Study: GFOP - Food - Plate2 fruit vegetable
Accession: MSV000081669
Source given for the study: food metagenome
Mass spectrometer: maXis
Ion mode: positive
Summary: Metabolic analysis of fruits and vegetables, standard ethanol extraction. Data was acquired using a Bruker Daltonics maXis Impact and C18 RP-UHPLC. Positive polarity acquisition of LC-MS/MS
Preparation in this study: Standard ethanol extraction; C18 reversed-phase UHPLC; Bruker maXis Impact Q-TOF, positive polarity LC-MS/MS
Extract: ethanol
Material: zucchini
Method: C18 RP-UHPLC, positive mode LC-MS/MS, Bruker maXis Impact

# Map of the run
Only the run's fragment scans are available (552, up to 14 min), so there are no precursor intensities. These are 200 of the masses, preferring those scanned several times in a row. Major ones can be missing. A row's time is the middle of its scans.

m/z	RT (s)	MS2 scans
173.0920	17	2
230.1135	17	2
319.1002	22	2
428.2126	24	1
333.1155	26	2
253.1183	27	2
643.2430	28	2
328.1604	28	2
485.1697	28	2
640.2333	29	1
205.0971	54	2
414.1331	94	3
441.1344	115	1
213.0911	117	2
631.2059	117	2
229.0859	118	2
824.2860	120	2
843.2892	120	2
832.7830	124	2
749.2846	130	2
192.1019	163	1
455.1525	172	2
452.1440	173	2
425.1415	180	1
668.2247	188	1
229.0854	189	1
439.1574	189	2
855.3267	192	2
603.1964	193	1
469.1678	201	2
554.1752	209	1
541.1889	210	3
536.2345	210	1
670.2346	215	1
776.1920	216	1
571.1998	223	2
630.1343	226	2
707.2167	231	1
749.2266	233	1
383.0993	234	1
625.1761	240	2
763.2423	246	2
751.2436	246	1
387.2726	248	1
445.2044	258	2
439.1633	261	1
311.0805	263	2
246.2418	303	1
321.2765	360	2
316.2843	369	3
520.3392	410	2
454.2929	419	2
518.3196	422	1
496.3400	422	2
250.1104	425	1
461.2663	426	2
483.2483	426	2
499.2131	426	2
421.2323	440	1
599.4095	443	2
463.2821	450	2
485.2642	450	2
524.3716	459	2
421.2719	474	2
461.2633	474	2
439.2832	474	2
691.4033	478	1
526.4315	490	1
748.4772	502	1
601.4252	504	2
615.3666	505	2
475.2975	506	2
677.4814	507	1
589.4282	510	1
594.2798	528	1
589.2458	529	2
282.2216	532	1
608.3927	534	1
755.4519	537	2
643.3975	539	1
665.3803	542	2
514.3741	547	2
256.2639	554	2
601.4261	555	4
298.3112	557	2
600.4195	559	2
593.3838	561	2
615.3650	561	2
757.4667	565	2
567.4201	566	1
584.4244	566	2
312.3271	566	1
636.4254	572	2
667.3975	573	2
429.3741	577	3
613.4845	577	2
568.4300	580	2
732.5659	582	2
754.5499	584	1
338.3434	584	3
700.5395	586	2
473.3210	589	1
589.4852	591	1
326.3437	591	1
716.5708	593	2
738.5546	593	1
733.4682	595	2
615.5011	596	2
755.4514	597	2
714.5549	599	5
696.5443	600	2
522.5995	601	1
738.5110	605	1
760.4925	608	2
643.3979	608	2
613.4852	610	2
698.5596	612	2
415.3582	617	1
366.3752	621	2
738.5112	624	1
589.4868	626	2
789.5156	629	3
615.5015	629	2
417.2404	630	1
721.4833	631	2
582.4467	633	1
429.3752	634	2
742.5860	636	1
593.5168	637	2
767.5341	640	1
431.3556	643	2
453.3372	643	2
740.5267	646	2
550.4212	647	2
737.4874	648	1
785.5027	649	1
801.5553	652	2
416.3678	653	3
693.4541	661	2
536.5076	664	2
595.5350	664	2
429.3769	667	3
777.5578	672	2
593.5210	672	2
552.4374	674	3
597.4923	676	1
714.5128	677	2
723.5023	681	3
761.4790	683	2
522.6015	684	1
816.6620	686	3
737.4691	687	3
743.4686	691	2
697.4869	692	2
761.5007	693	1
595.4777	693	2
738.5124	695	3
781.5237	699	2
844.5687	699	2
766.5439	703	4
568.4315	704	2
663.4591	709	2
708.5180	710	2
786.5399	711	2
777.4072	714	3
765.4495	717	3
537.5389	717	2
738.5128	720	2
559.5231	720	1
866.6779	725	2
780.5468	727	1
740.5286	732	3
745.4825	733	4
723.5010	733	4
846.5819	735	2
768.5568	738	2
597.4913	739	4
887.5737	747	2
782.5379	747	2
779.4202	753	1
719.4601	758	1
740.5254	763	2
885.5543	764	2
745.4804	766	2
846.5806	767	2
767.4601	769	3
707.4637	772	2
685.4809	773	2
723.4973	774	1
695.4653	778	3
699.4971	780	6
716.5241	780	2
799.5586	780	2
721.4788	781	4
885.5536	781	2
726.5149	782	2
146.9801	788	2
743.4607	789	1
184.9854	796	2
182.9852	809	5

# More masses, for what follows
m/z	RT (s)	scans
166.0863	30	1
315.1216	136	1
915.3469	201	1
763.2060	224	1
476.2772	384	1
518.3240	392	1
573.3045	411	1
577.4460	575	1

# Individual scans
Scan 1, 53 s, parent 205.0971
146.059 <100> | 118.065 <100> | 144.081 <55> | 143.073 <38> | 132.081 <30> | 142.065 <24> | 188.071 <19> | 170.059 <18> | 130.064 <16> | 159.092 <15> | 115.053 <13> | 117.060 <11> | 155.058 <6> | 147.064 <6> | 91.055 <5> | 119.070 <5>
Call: [M+H]+ of Tryptophan (C11H12N2O2); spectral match. NC(Cc1c[nH]c2ccccc12)C(=O)O. Belongs to Organoheterocyclic compounds > Indoles and derivatives.
Annotated peaks:
91.055: C7H7+
115.053: C9H7+ (loss of C2H6N2O2)
118.065: C8H8N+ (piece *c1c[nH]c2ccccc12)
132.081: C9H10N+ (piece *Cc1c[nH]c2ccccc12)
142.065: C10H8N+ (loss of CH5NO2)
143.073: C10H9N+•
144.081: C10H10N+ (loss of CH3NO2)
146.059: C9H8NO+ (loss of C2H5NO)
159.092: C10H11N2+ tryptophan immonium
188.071: C11H10NO2+ (loss of NH3)

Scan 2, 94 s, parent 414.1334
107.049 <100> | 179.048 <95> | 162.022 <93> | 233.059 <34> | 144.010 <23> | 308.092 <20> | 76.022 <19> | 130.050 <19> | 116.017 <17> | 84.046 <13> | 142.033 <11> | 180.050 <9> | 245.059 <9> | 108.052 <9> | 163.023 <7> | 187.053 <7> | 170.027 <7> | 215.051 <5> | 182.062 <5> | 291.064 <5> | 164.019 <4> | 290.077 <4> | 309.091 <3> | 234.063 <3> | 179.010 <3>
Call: [M+H]+ of C17H23N3O7S; a weak lead is S-(4-Hydroxybenzyl)glutathione, NC(CCC(=O)NC(CSCc1ccc(O)cc1)C(=O)NCC(=O)O)C(=O)O or something close to it. Likely class: Carboxylic acids and derivatives.
Structure candidates for C17H23N3O7S [M+H]+, most likely first:
0.16 S-(4-Hydroxybenzyl)glutathione, NC(CCC(=O)NC(CSCc1ccc(O)cc1)C(=O)NCC(=O)O)C(=O)O
0.03 NC(CCC(=O)NC(CSCc1ccccc1O)C(=O)NCC(=O)O)C(=O)O
0.81 none of these
Annotated peaks:
76.022: C2H6NS+
107.049: C7H7O+
116.017: C4H6NOS+
130.050: C5H8NO3+
142.033: C6H8NOS+
162.022: C5H8NO3S+
170.027: C7H8NO2S+
245.059: C9H13N2O4S+
291.064: C10H15N2O6S+
308.092: C10H18N3O6S+

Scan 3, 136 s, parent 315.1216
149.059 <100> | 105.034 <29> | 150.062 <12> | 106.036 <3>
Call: Likely Diethylene glycol dibenzoate, O=C(OCCOCCOC(=O)c1ccccc1)c1ccccc1 or a close isomer (C18H18O5, [M+H]+).
Structure candidates for C18H18O5 [M+H]+, most likely first:
0.42 Diethylene glycol dibenzoate, O=C(OCCOCCOC(=O)c1ccccc1)c1ccccc1
0.58 none of these
Annotated peaks:
105.034: C7H5O+
149.059: C9H9O2+

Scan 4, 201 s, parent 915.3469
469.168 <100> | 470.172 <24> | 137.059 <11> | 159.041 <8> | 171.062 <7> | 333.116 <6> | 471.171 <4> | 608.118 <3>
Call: [2M+Na]+ of C20H30O11; a weak lead is CCC(C)(O)C(O)C(=O)OCc1ccc(OC2OC(CO)C(O)C(O)C2O)c(OC)c1 or something close to it. This ion alone may not settle the call.
Annotated peaks:
137.059: C8H9O2+
159.041: C8H8NaO2+
171.062: C6H12NaO4+
333.116: C12H22NaO9+

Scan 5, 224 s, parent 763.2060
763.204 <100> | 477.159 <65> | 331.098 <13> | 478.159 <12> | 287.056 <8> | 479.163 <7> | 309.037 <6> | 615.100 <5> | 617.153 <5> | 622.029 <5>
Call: Clitorin, CC1OC(OCC2OC(Oc3c(-c4ccc(O)cc4)oc4cc(O)cc(O)c4c3=O)C(OC3OC(C)C(O)C(O)C3O)C(O)C2O)C(O)C(O)C1O or a close isomer (C33H40O19, [M+Na]+). Likely class: Flavonoids.
Structure candidates for C33H40O19 [M+Na]+, most likely first:
0.21 Clitorin, CC1OC(OCC2OC(Oc3c(-c4ccc(O)cc4)oc4cc(O)cc(O)c4c3=O)C(OC3OC(C)C(O)C(O)C3O)C(O)C2O)C(O)C(O)C1O
0.09 CC1OC(OCC2OC(Oc3c(-c4ccc(O)cc4)oc4cc(O)cc(O)c4c3=O)C(O)C(OC3OC(C)C(O)C(O)C3O)C2O)C(O)C(O)C1O
0.70 none of these
Annotated peaks:
287.056: C15H11O6+
309.037: C15H10NaO6+
331.098: C21H15O4+
478.159: C25H27NaO8+•
615.100: C26H24NaO16+
617.153: C29H29O15+
763.204: C33H40NaO19+ precursor

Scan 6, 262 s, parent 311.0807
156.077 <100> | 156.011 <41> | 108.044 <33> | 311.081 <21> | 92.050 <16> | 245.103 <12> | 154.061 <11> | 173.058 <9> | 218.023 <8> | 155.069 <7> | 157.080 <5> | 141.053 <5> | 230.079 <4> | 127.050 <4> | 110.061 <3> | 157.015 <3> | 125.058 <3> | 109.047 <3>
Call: Likely Sulfadimethoxine, COc1cc(NS(=O)(=O)c2ccc(N)cc2)nc(OC)n1 (C12H14N4O4S, [M+H]+).
Structure candidates for C12H14N4O4S [M+H]+, most likely first:
0.79 Sulfadimethoxine, COc1cc(NS(=O)(=O)c2ccc(N)cc2)nc(OC)n1
0.09 sulphamoprine, COc1cc(OC)nc(NS(=O)(=O)c2ccc(N)cc2)n1
0.05 Sulfadoxine, COc1ncnc(NS(=O)(=O)c2ccc(N)cc2)c1OC
0.07 none of these
Annotated peaks:
92.050: C6H6N+ (piece *c1ccc(N)cc1)
108.044: C6H6NO+
154.061: C6H8N3O2+ (piece *Nc1cc(OC)nc(OC)n1)
156.011: C6H6NO2S+ (piece *S(=O)(=O)c1ccc(N)cc1)
156.077: C6H10N3O2+ (piece *Nc1cc(OC)nc(OC)n1)
218.023: C6H8N3O4S+ (piece *S(=O)(=O)Nc1cc(OC)nc(OC)n1)
245.103: C12H13N4O2+ (loss of H2O2S)
311.081: C12H15N4O4S+ precursor

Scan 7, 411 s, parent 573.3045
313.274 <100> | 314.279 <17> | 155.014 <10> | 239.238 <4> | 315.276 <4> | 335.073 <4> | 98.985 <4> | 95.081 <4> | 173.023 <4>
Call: Probably LPI 16:0, C25H49O12P, as [M+H]+.
Annotated peaks:
239.238: C16H31O+
313.274: C19H37O3+
335.073: C9H20O11P+

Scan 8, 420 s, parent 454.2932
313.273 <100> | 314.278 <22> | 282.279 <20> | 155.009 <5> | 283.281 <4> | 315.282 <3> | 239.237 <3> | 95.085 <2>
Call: Level 3: LPE 16:0 | C21H44NO7P | [M+H]+.
Annotated peaks:
282.279: C18H36NO+
313.273: C19H37O3+

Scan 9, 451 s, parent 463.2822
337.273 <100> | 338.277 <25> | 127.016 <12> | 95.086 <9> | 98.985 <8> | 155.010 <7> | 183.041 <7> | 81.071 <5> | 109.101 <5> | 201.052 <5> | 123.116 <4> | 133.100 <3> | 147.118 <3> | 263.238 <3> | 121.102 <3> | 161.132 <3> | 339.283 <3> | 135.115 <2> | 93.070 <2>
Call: [M+H]+ of C23H43O7P; a weak lead is CCCCCC=CCC=CCCCCCCCC(=O)OCC(O)COP(=O)(O)OCC or something close to it. Likely class: Glycerophospholipids.
Structure candidates for C23H43O7P [M+H]+, most likely first:
0.41 CCCCCC=CCC=CCCCCCCCC(=O)OCC(O)COP(=O)(O)OCC
0.05 CCCCCC=CCC=CCCCCCCCC(=O)OC(CO)COP(=O)(O)OCC (in silico)
0.54 none of these
Annotated peaks:
81.071: C6H9+
95.086: C7H11+
98.985: H4O4P+
109.101: C8H13+
127.016: C2H8O4P+
155.010: C3H8O5P+
183.041: C5H12O5P+
201.052: C5H14O6P+
337.273: C21H37O3+

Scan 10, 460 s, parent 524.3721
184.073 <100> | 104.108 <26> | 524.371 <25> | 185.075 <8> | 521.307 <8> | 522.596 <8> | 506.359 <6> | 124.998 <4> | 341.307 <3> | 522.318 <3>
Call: LPC 18:0, C26H54NO7P, [M+H]+; lysophosphatidylcholine by its class-specific fragments. The spectrum gives chain length, not branching or attachment site.
Annotated peaks:
104.108: C5H14NO+
184.073: C5H15NO4P+
506.359: C26H53NO6P+ (loss of H2O)
524.371: C26H55NO7P+ precursor

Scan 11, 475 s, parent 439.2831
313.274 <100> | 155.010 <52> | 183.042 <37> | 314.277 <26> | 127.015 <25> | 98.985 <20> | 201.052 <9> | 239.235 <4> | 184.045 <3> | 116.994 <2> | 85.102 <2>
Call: [M+H]+ of C21H43O7P; a weak lead is CCCCCCCCCCCCCCCC(=O)OCC(O)COP(=O)(O)OCC or something close to it. Likely class: Glycerophospholipids.
Annotated peaks:
98.985: H4O4P+
127.015: C2H8O4P+
155.010: C3H8O5P+
183.042: C5H12O5P+
201.052: C5H14O6P+
313.274: C19H37O3+

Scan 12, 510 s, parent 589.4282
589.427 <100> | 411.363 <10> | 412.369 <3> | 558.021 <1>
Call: [M+Na]+ of C30H62O9; a weak lead is CCCCCCCCCCCCCCOCCOCCOCCOCCOCCOCCOCCOCCO or something close to it. This ion alone may not settle the call.

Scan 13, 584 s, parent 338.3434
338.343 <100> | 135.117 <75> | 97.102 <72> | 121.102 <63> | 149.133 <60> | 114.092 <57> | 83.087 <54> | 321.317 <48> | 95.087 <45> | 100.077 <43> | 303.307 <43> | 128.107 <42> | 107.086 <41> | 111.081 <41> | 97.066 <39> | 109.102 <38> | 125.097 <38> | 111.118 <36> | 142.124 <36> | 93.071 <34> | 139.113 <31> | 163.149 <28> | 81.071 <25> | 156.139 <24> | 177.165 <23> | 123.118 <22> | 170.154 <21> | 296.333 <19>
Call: FA 22:1 amide, C22H43NO, [M+H]+ (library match).
Annotated peaks:
93.071: C7H9+
95.087: C7H11+
97.066: C6H9O+
100.077: C5H10NO+
107.086: C8H11+
111.081: C7H11O+
111.118: C8H15+
114.092: C6H12NO+
121.102: C9H13+
125.097: C8H13O+
128.107: C7H14NO+
135.117: C10H15+
139.113: C9H15O+
142.124: C8H16NO+
149.133: C11H17+
156.139: C9H18NO+
163.149: C12H19+
170.154: C10H20NO+
177.165: C13H21+
303.307: C22H39+ (loss of H2O + NH3)
321.317: C22H41O+ (loss of NH3)
338.343: C22H44NO+ precursor

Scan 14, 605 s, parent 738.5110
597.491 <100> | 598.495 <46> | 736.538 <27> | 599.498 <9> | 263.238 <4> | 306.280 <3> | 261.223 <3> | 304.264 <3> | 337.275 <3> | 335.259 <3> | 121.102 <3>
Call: PE 36:5, C41H72NO8P, [M+H]+; phosphatidylethanolamine by its class-specific fragments. Sum composition; the individual chains are not resolved.
Annotated peaks:
263.238: C18H31O+
597.491: C39H65O4+

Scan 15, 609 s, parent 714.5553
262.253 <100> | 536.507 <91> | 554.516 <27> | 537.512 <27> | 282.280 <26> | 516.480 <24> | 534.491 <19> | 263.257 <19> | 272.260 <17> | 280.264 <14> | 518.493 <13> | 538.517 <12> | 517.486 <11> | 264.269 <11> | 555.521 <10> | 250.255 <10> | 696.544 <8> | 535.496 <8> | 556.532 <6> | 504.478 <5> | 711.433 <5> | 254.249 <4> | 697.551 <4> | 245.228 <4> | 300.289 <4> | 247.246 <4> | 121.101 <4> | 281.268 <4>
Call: Tentatively the lipid HexCer 34:2;O3 (C40H75NO9, [M+H]+).
Annotated peaks:
250.255: C17H32N+
254.249: C16H32NO+
262.253: C18H32N+
264.269: C18H34N+
272.260: C16H34NO2+
280.264: C18H34NO+
282.280: C18H36NO+
504.478: C33H62NO2+
516.480: C34H62NO2+
518.493: C34H64NO2+
534.491: C34H64NO3+
536.507: C34H66NO3+
554.516: C34H68NO4+
556.532: C34H70NO4+
696.544: C40H74NO8+ (loss of H2O)

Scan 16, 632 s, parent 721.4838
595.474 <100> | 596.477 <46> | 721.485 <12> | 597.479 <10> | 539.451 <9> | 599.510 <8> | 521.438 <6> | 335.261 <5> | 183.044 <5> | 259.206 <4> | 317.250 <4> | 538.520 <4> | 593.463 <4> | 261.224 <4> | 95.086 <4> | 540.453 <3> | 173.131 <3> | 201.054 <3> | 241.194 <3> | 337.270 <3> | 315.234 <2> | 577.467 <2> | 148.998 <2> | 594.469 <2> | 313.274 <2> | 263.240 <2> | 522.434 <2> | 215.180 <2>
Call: [M+H]+ of C41H69O8P; a weak lead is CCC=CCC=CCC=CCC=CCCCCC(=O)OC(COC(=O)CCCCCCCC=CCC=CCCCCC)COP(=O)(O)OCC or something close to it. Likely class: Glycerophospholipids.
Annotated peaks:
183.044: C12H7O2+
259.206: C18H27O+
335.261: C21H35O3+
521.438: C36H57O2+
721.485: C41H70O8P+ precursor

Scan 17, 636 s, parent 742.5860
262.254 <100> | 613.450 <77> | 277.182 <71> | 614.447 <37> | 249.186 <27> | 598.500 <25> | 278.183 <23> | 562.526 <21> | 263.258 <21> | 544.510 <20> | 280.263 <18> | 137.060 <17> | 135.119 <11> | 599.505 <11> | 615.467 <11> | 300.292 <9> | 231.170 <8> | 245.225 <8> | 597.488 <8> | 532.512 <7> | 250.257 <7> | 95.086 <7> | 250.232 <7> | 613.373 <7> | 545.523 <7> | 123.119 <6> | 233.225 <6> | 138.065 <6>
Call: Tentatively the lipid HexCer 36:2;O3 (C42H79NO9, [M+H]+).
Annotated peaks:
95.086: C7H11+
137.060: C8H9O2+
249.186: C16H25O2+
262.254: C18H32N+
277.182: C20H23N+•
280.263: C18H34NO+
300.292: C18H38NO2+
532.512: C35H66NO2+
544.510: C36H66NO2+
597.488: C39H65O4+
598.500: C39H66O4+•

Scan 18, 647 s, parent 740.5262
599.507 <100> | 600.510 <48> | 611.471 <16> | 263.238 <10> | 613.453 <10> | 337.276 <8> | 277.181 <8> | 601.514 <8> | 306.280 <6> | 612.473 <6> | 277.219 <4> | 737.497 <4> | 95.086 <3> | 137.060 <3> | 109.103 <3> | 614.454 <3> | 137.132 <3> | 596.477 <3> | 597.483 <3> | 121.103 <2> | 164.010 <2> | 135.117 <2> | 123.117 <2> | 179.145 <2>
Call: Level 3: PE 36:4 | C41H74NO8P | [M+H]+.
Annotated peaks:
263.238: C18H31O+
277.181: C17H25O3+
306.280: C20H36NO+
337.276: C21H37O3+
599.507: C39H67O4+
611.471: C39H63O5+

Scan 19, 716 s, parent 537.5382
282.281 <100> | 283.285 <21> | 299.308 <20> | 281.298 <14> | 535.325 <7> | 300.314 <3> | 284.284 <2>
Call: [M+H]+ of C34H68N2O2; a weak lead is N-[2-(hexadecanoylamino)ethyl]hexadecanamide, CCCCCCCCCCCCCCCC(=O)NCCNC(=O)CCCCCCCCCCCCCCC or something close to it. Likely class: Fatty Acyls.
Annotated peaks:
282.281: C18H36NO+
299.308: C18H39N2O+

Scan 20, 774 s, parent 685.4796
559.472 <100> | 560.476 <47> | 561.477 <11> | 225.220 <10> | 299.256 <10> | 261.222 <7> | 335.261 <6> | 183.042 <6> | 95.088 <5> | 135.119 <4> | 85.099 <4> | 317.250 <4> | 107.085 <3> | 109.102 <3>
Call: [M+H]+ of C38H69O8P; a weak lead is CCC=CCC=CCC=CCCCCCCCC(=O)OC(COC(=O)CCCCCCCCCCCCCC)COP(=O)(O)OCC or something close to it. Likely class: Glycerophospholipids.
Annotated peaks:
183.042: C5H12O5P+
261.222: C18H29O+
559.472: C36H63O4+

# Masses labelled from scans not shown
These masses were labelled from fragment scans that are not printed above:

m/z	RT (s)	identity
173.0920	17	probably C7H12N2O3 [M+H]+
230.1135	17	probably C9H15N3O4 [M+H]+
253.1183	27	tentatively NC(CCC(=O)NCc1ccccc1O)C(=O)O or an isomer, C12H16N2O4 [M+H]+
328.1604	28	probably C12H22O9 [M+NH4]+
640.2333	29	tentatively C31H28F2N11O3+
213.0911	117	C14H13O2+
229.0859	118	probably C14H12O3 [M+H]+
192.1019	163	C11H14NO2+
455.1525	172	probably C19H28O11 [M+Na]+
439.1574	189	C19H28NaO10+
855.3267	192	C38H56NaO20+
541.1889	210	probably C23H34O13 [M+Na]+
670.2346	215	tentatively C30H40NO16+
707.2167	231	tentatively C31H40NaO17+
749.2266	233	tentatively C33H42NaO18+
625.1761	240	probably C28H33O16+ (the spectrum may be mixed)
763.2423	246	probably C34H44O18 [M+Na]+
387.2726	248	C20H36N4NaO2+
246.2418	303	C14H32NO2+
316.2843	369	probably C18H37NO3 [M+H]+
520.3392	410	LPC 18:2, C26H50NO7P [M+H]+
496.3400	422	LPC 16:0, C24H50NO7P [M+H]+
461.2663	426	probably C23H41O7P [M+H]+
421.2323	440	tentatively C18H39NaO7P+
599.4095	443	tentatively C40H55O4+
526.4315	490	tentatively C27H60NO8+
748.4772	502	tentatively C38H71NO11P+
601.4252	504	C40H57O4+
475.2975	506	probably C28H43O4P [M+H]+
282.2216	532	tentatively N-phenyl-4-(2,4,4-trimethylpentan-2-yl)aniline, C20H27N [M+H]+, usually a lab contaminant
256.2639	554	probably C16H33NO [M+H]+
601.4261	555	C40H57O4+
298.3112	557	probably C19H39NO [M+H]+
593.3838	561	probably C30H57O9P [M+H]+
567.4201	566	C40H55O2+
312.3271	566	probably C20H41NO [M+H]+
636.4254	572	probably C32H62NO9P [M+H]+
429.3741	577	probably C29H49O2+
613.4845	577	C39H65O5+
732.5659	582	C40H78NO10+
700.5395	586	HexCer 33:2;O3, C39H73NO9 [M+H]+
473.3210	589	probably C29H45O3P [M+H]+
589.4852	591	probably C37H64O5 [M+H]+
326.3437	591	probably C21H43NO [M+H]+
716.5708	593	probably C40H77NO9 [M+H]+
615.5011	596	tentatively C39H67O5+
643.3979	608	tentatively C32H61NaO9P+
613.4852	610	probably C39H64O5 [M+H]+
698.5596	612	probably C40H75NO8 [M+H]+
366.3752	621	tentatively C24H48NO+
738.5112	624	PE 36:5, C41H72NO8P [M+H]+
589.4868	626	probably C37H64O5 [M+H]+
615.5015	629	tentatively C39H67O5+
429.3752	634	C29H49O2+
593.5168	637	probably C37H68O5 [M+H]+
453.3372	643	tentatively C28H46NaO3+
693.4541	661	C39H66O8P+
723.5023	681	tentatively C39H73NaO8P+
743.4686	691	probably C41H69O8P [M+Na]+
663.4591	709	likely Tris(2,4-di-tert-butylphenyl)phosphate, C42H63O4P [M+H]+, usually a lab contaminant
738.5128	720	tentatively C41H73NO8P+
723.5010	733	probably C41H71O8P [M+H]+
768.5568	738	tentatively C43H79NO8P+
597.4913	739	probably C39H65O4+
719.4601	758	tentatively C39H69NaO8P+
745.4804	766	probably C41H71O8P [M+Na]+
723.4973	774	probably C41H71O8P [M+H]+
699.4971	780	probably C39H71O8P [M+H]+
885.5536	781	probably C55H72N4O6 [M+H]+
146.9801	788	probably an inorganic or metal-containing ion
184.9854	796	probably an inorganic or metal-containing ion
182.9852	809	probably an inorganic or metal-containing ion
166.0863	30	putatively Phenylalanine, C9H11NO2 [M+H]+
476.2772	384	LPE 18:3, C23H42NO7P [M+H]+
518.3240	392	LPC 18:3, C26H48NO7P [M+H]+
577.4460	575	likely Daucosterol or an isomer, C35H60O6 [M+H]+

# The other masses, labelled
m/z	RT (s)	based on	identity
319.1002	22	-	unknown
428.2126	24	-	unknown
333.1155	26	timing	probably [M+Na]+ of the molecule that gives 328.1604 (C12H22O9)
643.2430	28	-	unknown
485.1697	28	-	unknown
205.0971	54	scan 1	putatively Tryptophan, C11H12N2O2 [M+H]+
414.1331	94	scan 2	tentatively S-(4-Hydroxybenzyl)glutathione or an isomer, C17H23N3O7S [M+H]+
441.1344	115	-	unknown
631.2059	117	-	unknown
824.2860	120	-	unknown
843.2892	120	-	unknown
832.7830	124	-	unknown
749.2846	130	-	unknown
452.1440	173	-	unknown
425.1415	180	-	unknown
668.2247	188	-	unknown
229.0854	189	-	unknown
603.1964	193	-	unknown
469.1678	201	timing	probably [M+Na]+ of the molecule that gives 915.3469 (C20H30O11)
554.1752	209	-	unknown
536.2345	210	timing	probably [M+NH4]+ of the molecule that gives 541.1889 (C23H34O13)
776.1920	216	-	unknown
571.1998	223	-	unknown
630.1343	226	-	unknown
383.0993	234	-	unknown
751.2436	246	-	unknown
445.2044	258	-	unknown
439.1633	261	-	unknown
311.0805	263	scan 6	likely Sulfadimethoxine, C12H14N4O4S [M+H]+, often an added standard
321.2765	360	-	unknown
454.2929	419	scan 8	LPE 16:0, C21H44NO7P [M+H]+
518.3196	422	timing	probably [M+Na]+ of the molecule that gives 496.3400 (LPC 16:0)
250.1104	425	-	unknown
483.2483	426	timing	probably [M+Na]+ of the molecule that gives 461.2663 (C23H41O7P)
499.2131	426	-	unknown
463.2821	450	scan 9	tentatively CCCCCC=CCC=CCCCCCCCC(=O)OCC(O)COP(=O)(O)OCC or an isomer, C23H43O7P [M+H]+
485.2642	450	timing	probably [M+Na]+ of the molecule that gives 463.2821 (tentatively CCCCCC=CCC=CCCCCCCCC(=O)OCC(O)COP(=O)(O)OCC or an isomer)
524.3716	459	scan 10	LPC 18:0, C26H54NO7P [M+H]+
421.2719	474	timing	probably [M+H-H2O]+ of the molecule that gives 439.2832 (tentatively CCCCCCCCCCCCCCCC(=O)OCC(O)COP(=O)(O)OCC or an isomer)
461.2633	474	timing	probably [M+Na]+ of the molecule that gives 439.2832 (tentatively CCCCCCCCCCCCCCCC(=O)OCC(O)COP(=O)(O)OCC or an isomer)
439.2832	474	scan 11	tentatively CCCCCCCCCCCCCCCC(=O)OCC(O)COP(=O)(O)OCC or an isomer, C21H43O7P [M+H]+
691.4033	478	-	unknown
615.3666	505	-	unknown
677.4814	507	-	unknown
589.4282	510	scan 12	tentatively CCCCCCCCCCCCCCOCCOCCOCCOCCOCCOCCOCCOCCO or an isomer, C30H62O9 [M+Na]+, usually a lab contaminant
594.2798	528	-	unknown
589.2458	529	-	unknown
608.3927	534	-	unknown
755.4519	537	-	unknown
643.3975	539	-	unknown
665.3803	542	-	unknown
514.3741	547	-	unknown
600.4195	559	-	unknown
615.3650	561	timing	probably [M+Na]+ of the molecule that gives 593.3838 (C30H57O9P)
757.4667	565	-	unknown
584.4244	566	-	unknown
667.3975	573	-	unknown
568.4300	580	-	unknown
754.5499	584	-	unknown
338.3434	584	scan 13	putatively FA 22:1 amide, C22H43NO [M+H]+, usually a lab contaminant
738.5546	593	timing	probably [M+Na]+ of the molecule that gives 716.5708 (C40H77NO9)
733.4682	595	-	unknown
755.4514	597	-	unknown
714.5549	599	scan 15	tentatively HexCer 34:2;O3, C40H75NO9 [M+H]+
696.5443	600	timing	probably [M+H-H2O]+ of the molecule that gives 714.5549 (tentatively HexCer 34:2;O3)
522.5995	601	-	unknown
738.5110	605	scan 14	PE 36:5, C41H72NO8P [M+H]+
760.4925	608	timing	probably [M+Na]+ of the molecule that gives 738.5110 (PE 36:5)
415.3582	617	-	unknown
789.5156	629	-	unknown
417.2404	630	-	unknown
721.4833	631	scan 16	tentatively CCC=CCC=CCC=CCC=CCCCCC(=O)OC(COC(=O)CCCCCCCC=CCC=CCCCCC)COP(=O)(O)OCC or an isomer, C41H69O8P [M+H]+
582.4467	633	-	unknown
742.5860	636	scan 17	tentatively HexCer 36:2;O3, C42H79NO9 [M+H]+
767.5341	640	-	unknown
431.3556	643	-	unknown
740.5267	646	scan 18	PE 36:4, C41H74NO8P [M+H]+
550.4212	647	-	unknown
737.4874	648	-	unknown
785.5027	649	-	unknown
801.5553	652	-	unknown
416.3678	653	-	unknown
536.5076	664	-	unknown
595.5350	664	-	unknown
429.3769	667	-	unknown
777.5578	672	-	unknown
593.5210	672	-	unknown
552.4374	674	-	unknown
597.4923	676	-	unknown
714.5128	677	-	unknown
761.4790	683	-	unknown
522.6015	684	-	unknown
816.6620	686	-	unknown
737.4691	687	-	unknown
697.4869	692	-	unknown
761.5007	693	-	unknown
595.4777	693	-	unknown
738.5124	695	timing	probably [M+NH4]+ of the molecule that gives 743.4686 (C41H69O8P)
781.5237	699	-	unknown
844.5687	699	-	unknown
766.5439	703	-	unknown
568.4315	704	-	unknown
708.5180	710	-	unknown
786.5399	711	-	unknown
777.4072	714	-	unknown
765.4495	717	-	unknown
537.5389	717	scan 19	tentatively N-[2-(hexadecanoylamino)ethyl]hexadecanamide or an isomer, C34H68N2O2 [M+H]+, usually a lab contaminant
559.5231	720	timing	probably [M+Na]+ of the molecule that gives 537.5389 (tentatively N-[2-(hexadecanoylamino)ethyl]hexadecanamide or an isomer), usually a lab contaminant
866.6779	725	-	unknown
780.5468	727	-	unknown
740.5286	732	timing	probably [M+NH4]+ of the molecule that gives 723.5010 (C41H71O8P)
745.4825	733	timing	probably [M+Na]+ of the molecule that gives 723.5010 (C41H71O8P)
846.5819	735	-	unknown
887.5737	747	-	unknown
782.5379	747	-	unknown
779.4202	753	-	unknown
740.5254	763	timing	probably [M+NH4]+ of the molecule that gives 745.4804 (C41H71O8P)
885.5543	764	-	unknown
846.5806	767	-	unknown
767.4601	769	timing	probably [M+2Na-H]+ of the molecule that gives 723.4973 (C41H71O8P)
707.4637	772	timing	probably [M+Na]+ of the molecule that gives 685.4809 (C38H69O8P)
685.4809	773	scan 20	tentatively CCC=CCC=CCC=CCCCCCCCC(=O)OC(COC(=O)CCCCCCCCCCCCCC)COP(=O)(O)OCC or an isomer, C38H69O8P [M+H]+
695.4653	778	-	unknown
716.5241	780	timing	probably [M+NH4]+ of the molecule that gives 699.4971 (C39H71O8P)
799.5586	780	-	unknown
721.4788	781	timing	probably [M+Na]+ of the molecule that gives 699.4971 (C39H71O8P)
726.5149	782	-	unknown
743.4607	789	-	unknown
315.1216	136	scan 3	likely Diethylene glycol dibenzoate or an isomer, C18H18O5 [M+H]+, usually a lab contaminant
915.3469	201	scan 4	tentatively CCC(C)(O)C(O)C(=O)OCc1ccc(OC2OC(CO)C(O)C(O)C2O)c(OC)c1 or an isomer, C20H30O11 [2M+Na]+
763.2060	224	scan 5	Clitorin or an isomer, C33H40O19 [M+Na]+
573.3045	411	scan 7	likely LPI 16:0, C25H49O12P [M+H]+

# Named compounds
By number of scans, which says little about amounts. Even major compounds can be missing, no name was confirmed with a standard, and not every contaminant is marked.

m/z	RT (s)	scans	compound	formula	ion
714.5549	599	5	tentatively HexCer 34:2;O3	C40H75NO9	[M+H]+
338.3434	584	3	putatively FA 22:1 amide, usually a lab contaminant	C22H43NO	[M+H]+
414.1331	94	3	tentatively S-(4-Hydroxybenzyl)glutathione or an isomer	C17H23N3O7S	[M+H]+
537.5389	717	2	tentatively N-[2-(hexadecanoylamino)ethyl]hexadecanamide or an isomer, usually a lab contaminant	C34H68N2O2	[M+H]+
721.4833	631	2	tentatively CCC=CCC=CCC=CCC=CCCCCC(=O)OC(COC(=O)CCCCCCCC=CCC=CCCCCC)COP(=O)(O)OCC or an isomer	C41H69O8P	[M+H]+
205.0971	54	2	putatively Tryptophan	C11H12N2O2	[M+H]+
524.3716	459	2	LPC 18:0	C26H54NO7P	[M+H]+
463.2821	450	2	tentatively CCCCCC=CCC=CCCCCCCCC(=O)OCC(O)COP(=O)(O)OCC or an isomer	C23H43O7P	[M+H]+
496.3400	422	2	LPC 16:0	C24H50NO7P	[M+H]+
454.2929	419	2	LPE 16:0	C21H44NO7P	[M+H]+
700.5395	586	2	HexCer 33:2;O3	C39H73NO9	[M+H]+
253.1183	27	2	tentatively NC(CCC(=O)NCc1ccccc1O)C(=O)O or an isomer	C12H16N2O4	[M+H]+
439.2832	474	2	tentatively CCCCCCCCCCCCCCCC(=O)OCC(O)COP(=O)(O)OCC or an isomer	C21H43O7P	[M+H]+
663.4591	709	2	likely Tris(2,4-di-tert-butylphenyl)phosphate, usually a lab contaminant	C42H63O4P	[M+H]+
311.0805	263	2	likely Sulfadimethoxine, often an added standard	C12H14N4O4S	[M+H]+
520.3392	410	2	LPC 18:2	C26H50NO7P	[M+H]+
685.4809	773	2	tentatively CCC=CCC=CCC=CCCCCCCCC(=O)OC(COC(=O)CCCCCCCCCCCCCC)COP(=O)(O)OCC or an isomer	C38H69O8P	[M+H]+
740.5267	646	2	PE 36:4	C41H74NO8P	[M+H]+
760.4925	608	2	PE 36:5	C41H72NO8P	probably [M+Na]+
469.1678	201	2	tentatively CCC(C)(O)C(O)C(=O)OCc1ccc(OC2OC(CO)C(O)C(O)C2O)c(OC)c1 or an isomer	C20H30O11	probably [M+Na]+
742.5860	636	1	tentatively HexCer 36:2;O3	C42H79NO9	[M+H]+
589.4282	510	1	tentatively CCCCCCCCCCCCCCOCCOCCOCCOCCOCCOCCOCCOCCO or an isomer, usually a lab contaminant	C30H62O9	[M+Na]+
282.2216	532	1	tentatively N-phenyl-4-(2,4,4-trimethylpentan-2-yl)aniline, usually a lab contaminant	C20H27N	[M+H]+
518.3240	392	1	LPC 18:3	C26H48NO7P	[M+H]+
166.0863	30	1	putatively Phenylalanine	C9H11NO2	[M+H]+
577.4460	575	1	likely Daucosterol or an isomer	C35H60O6	[M+H]+
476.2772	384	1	LPE 18:3	C23H42NO7P	[M+H]+
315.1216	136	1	likely Diethylene glycol dibenzoate or an isomer, usually a lab contaminant	C18H18O5	[M+H]+
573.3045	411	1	likely LPI 16:0	C25H49O12P	[M+H]+
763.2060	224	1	Clitorin or an isomer	C33H40O19	[M+Na]+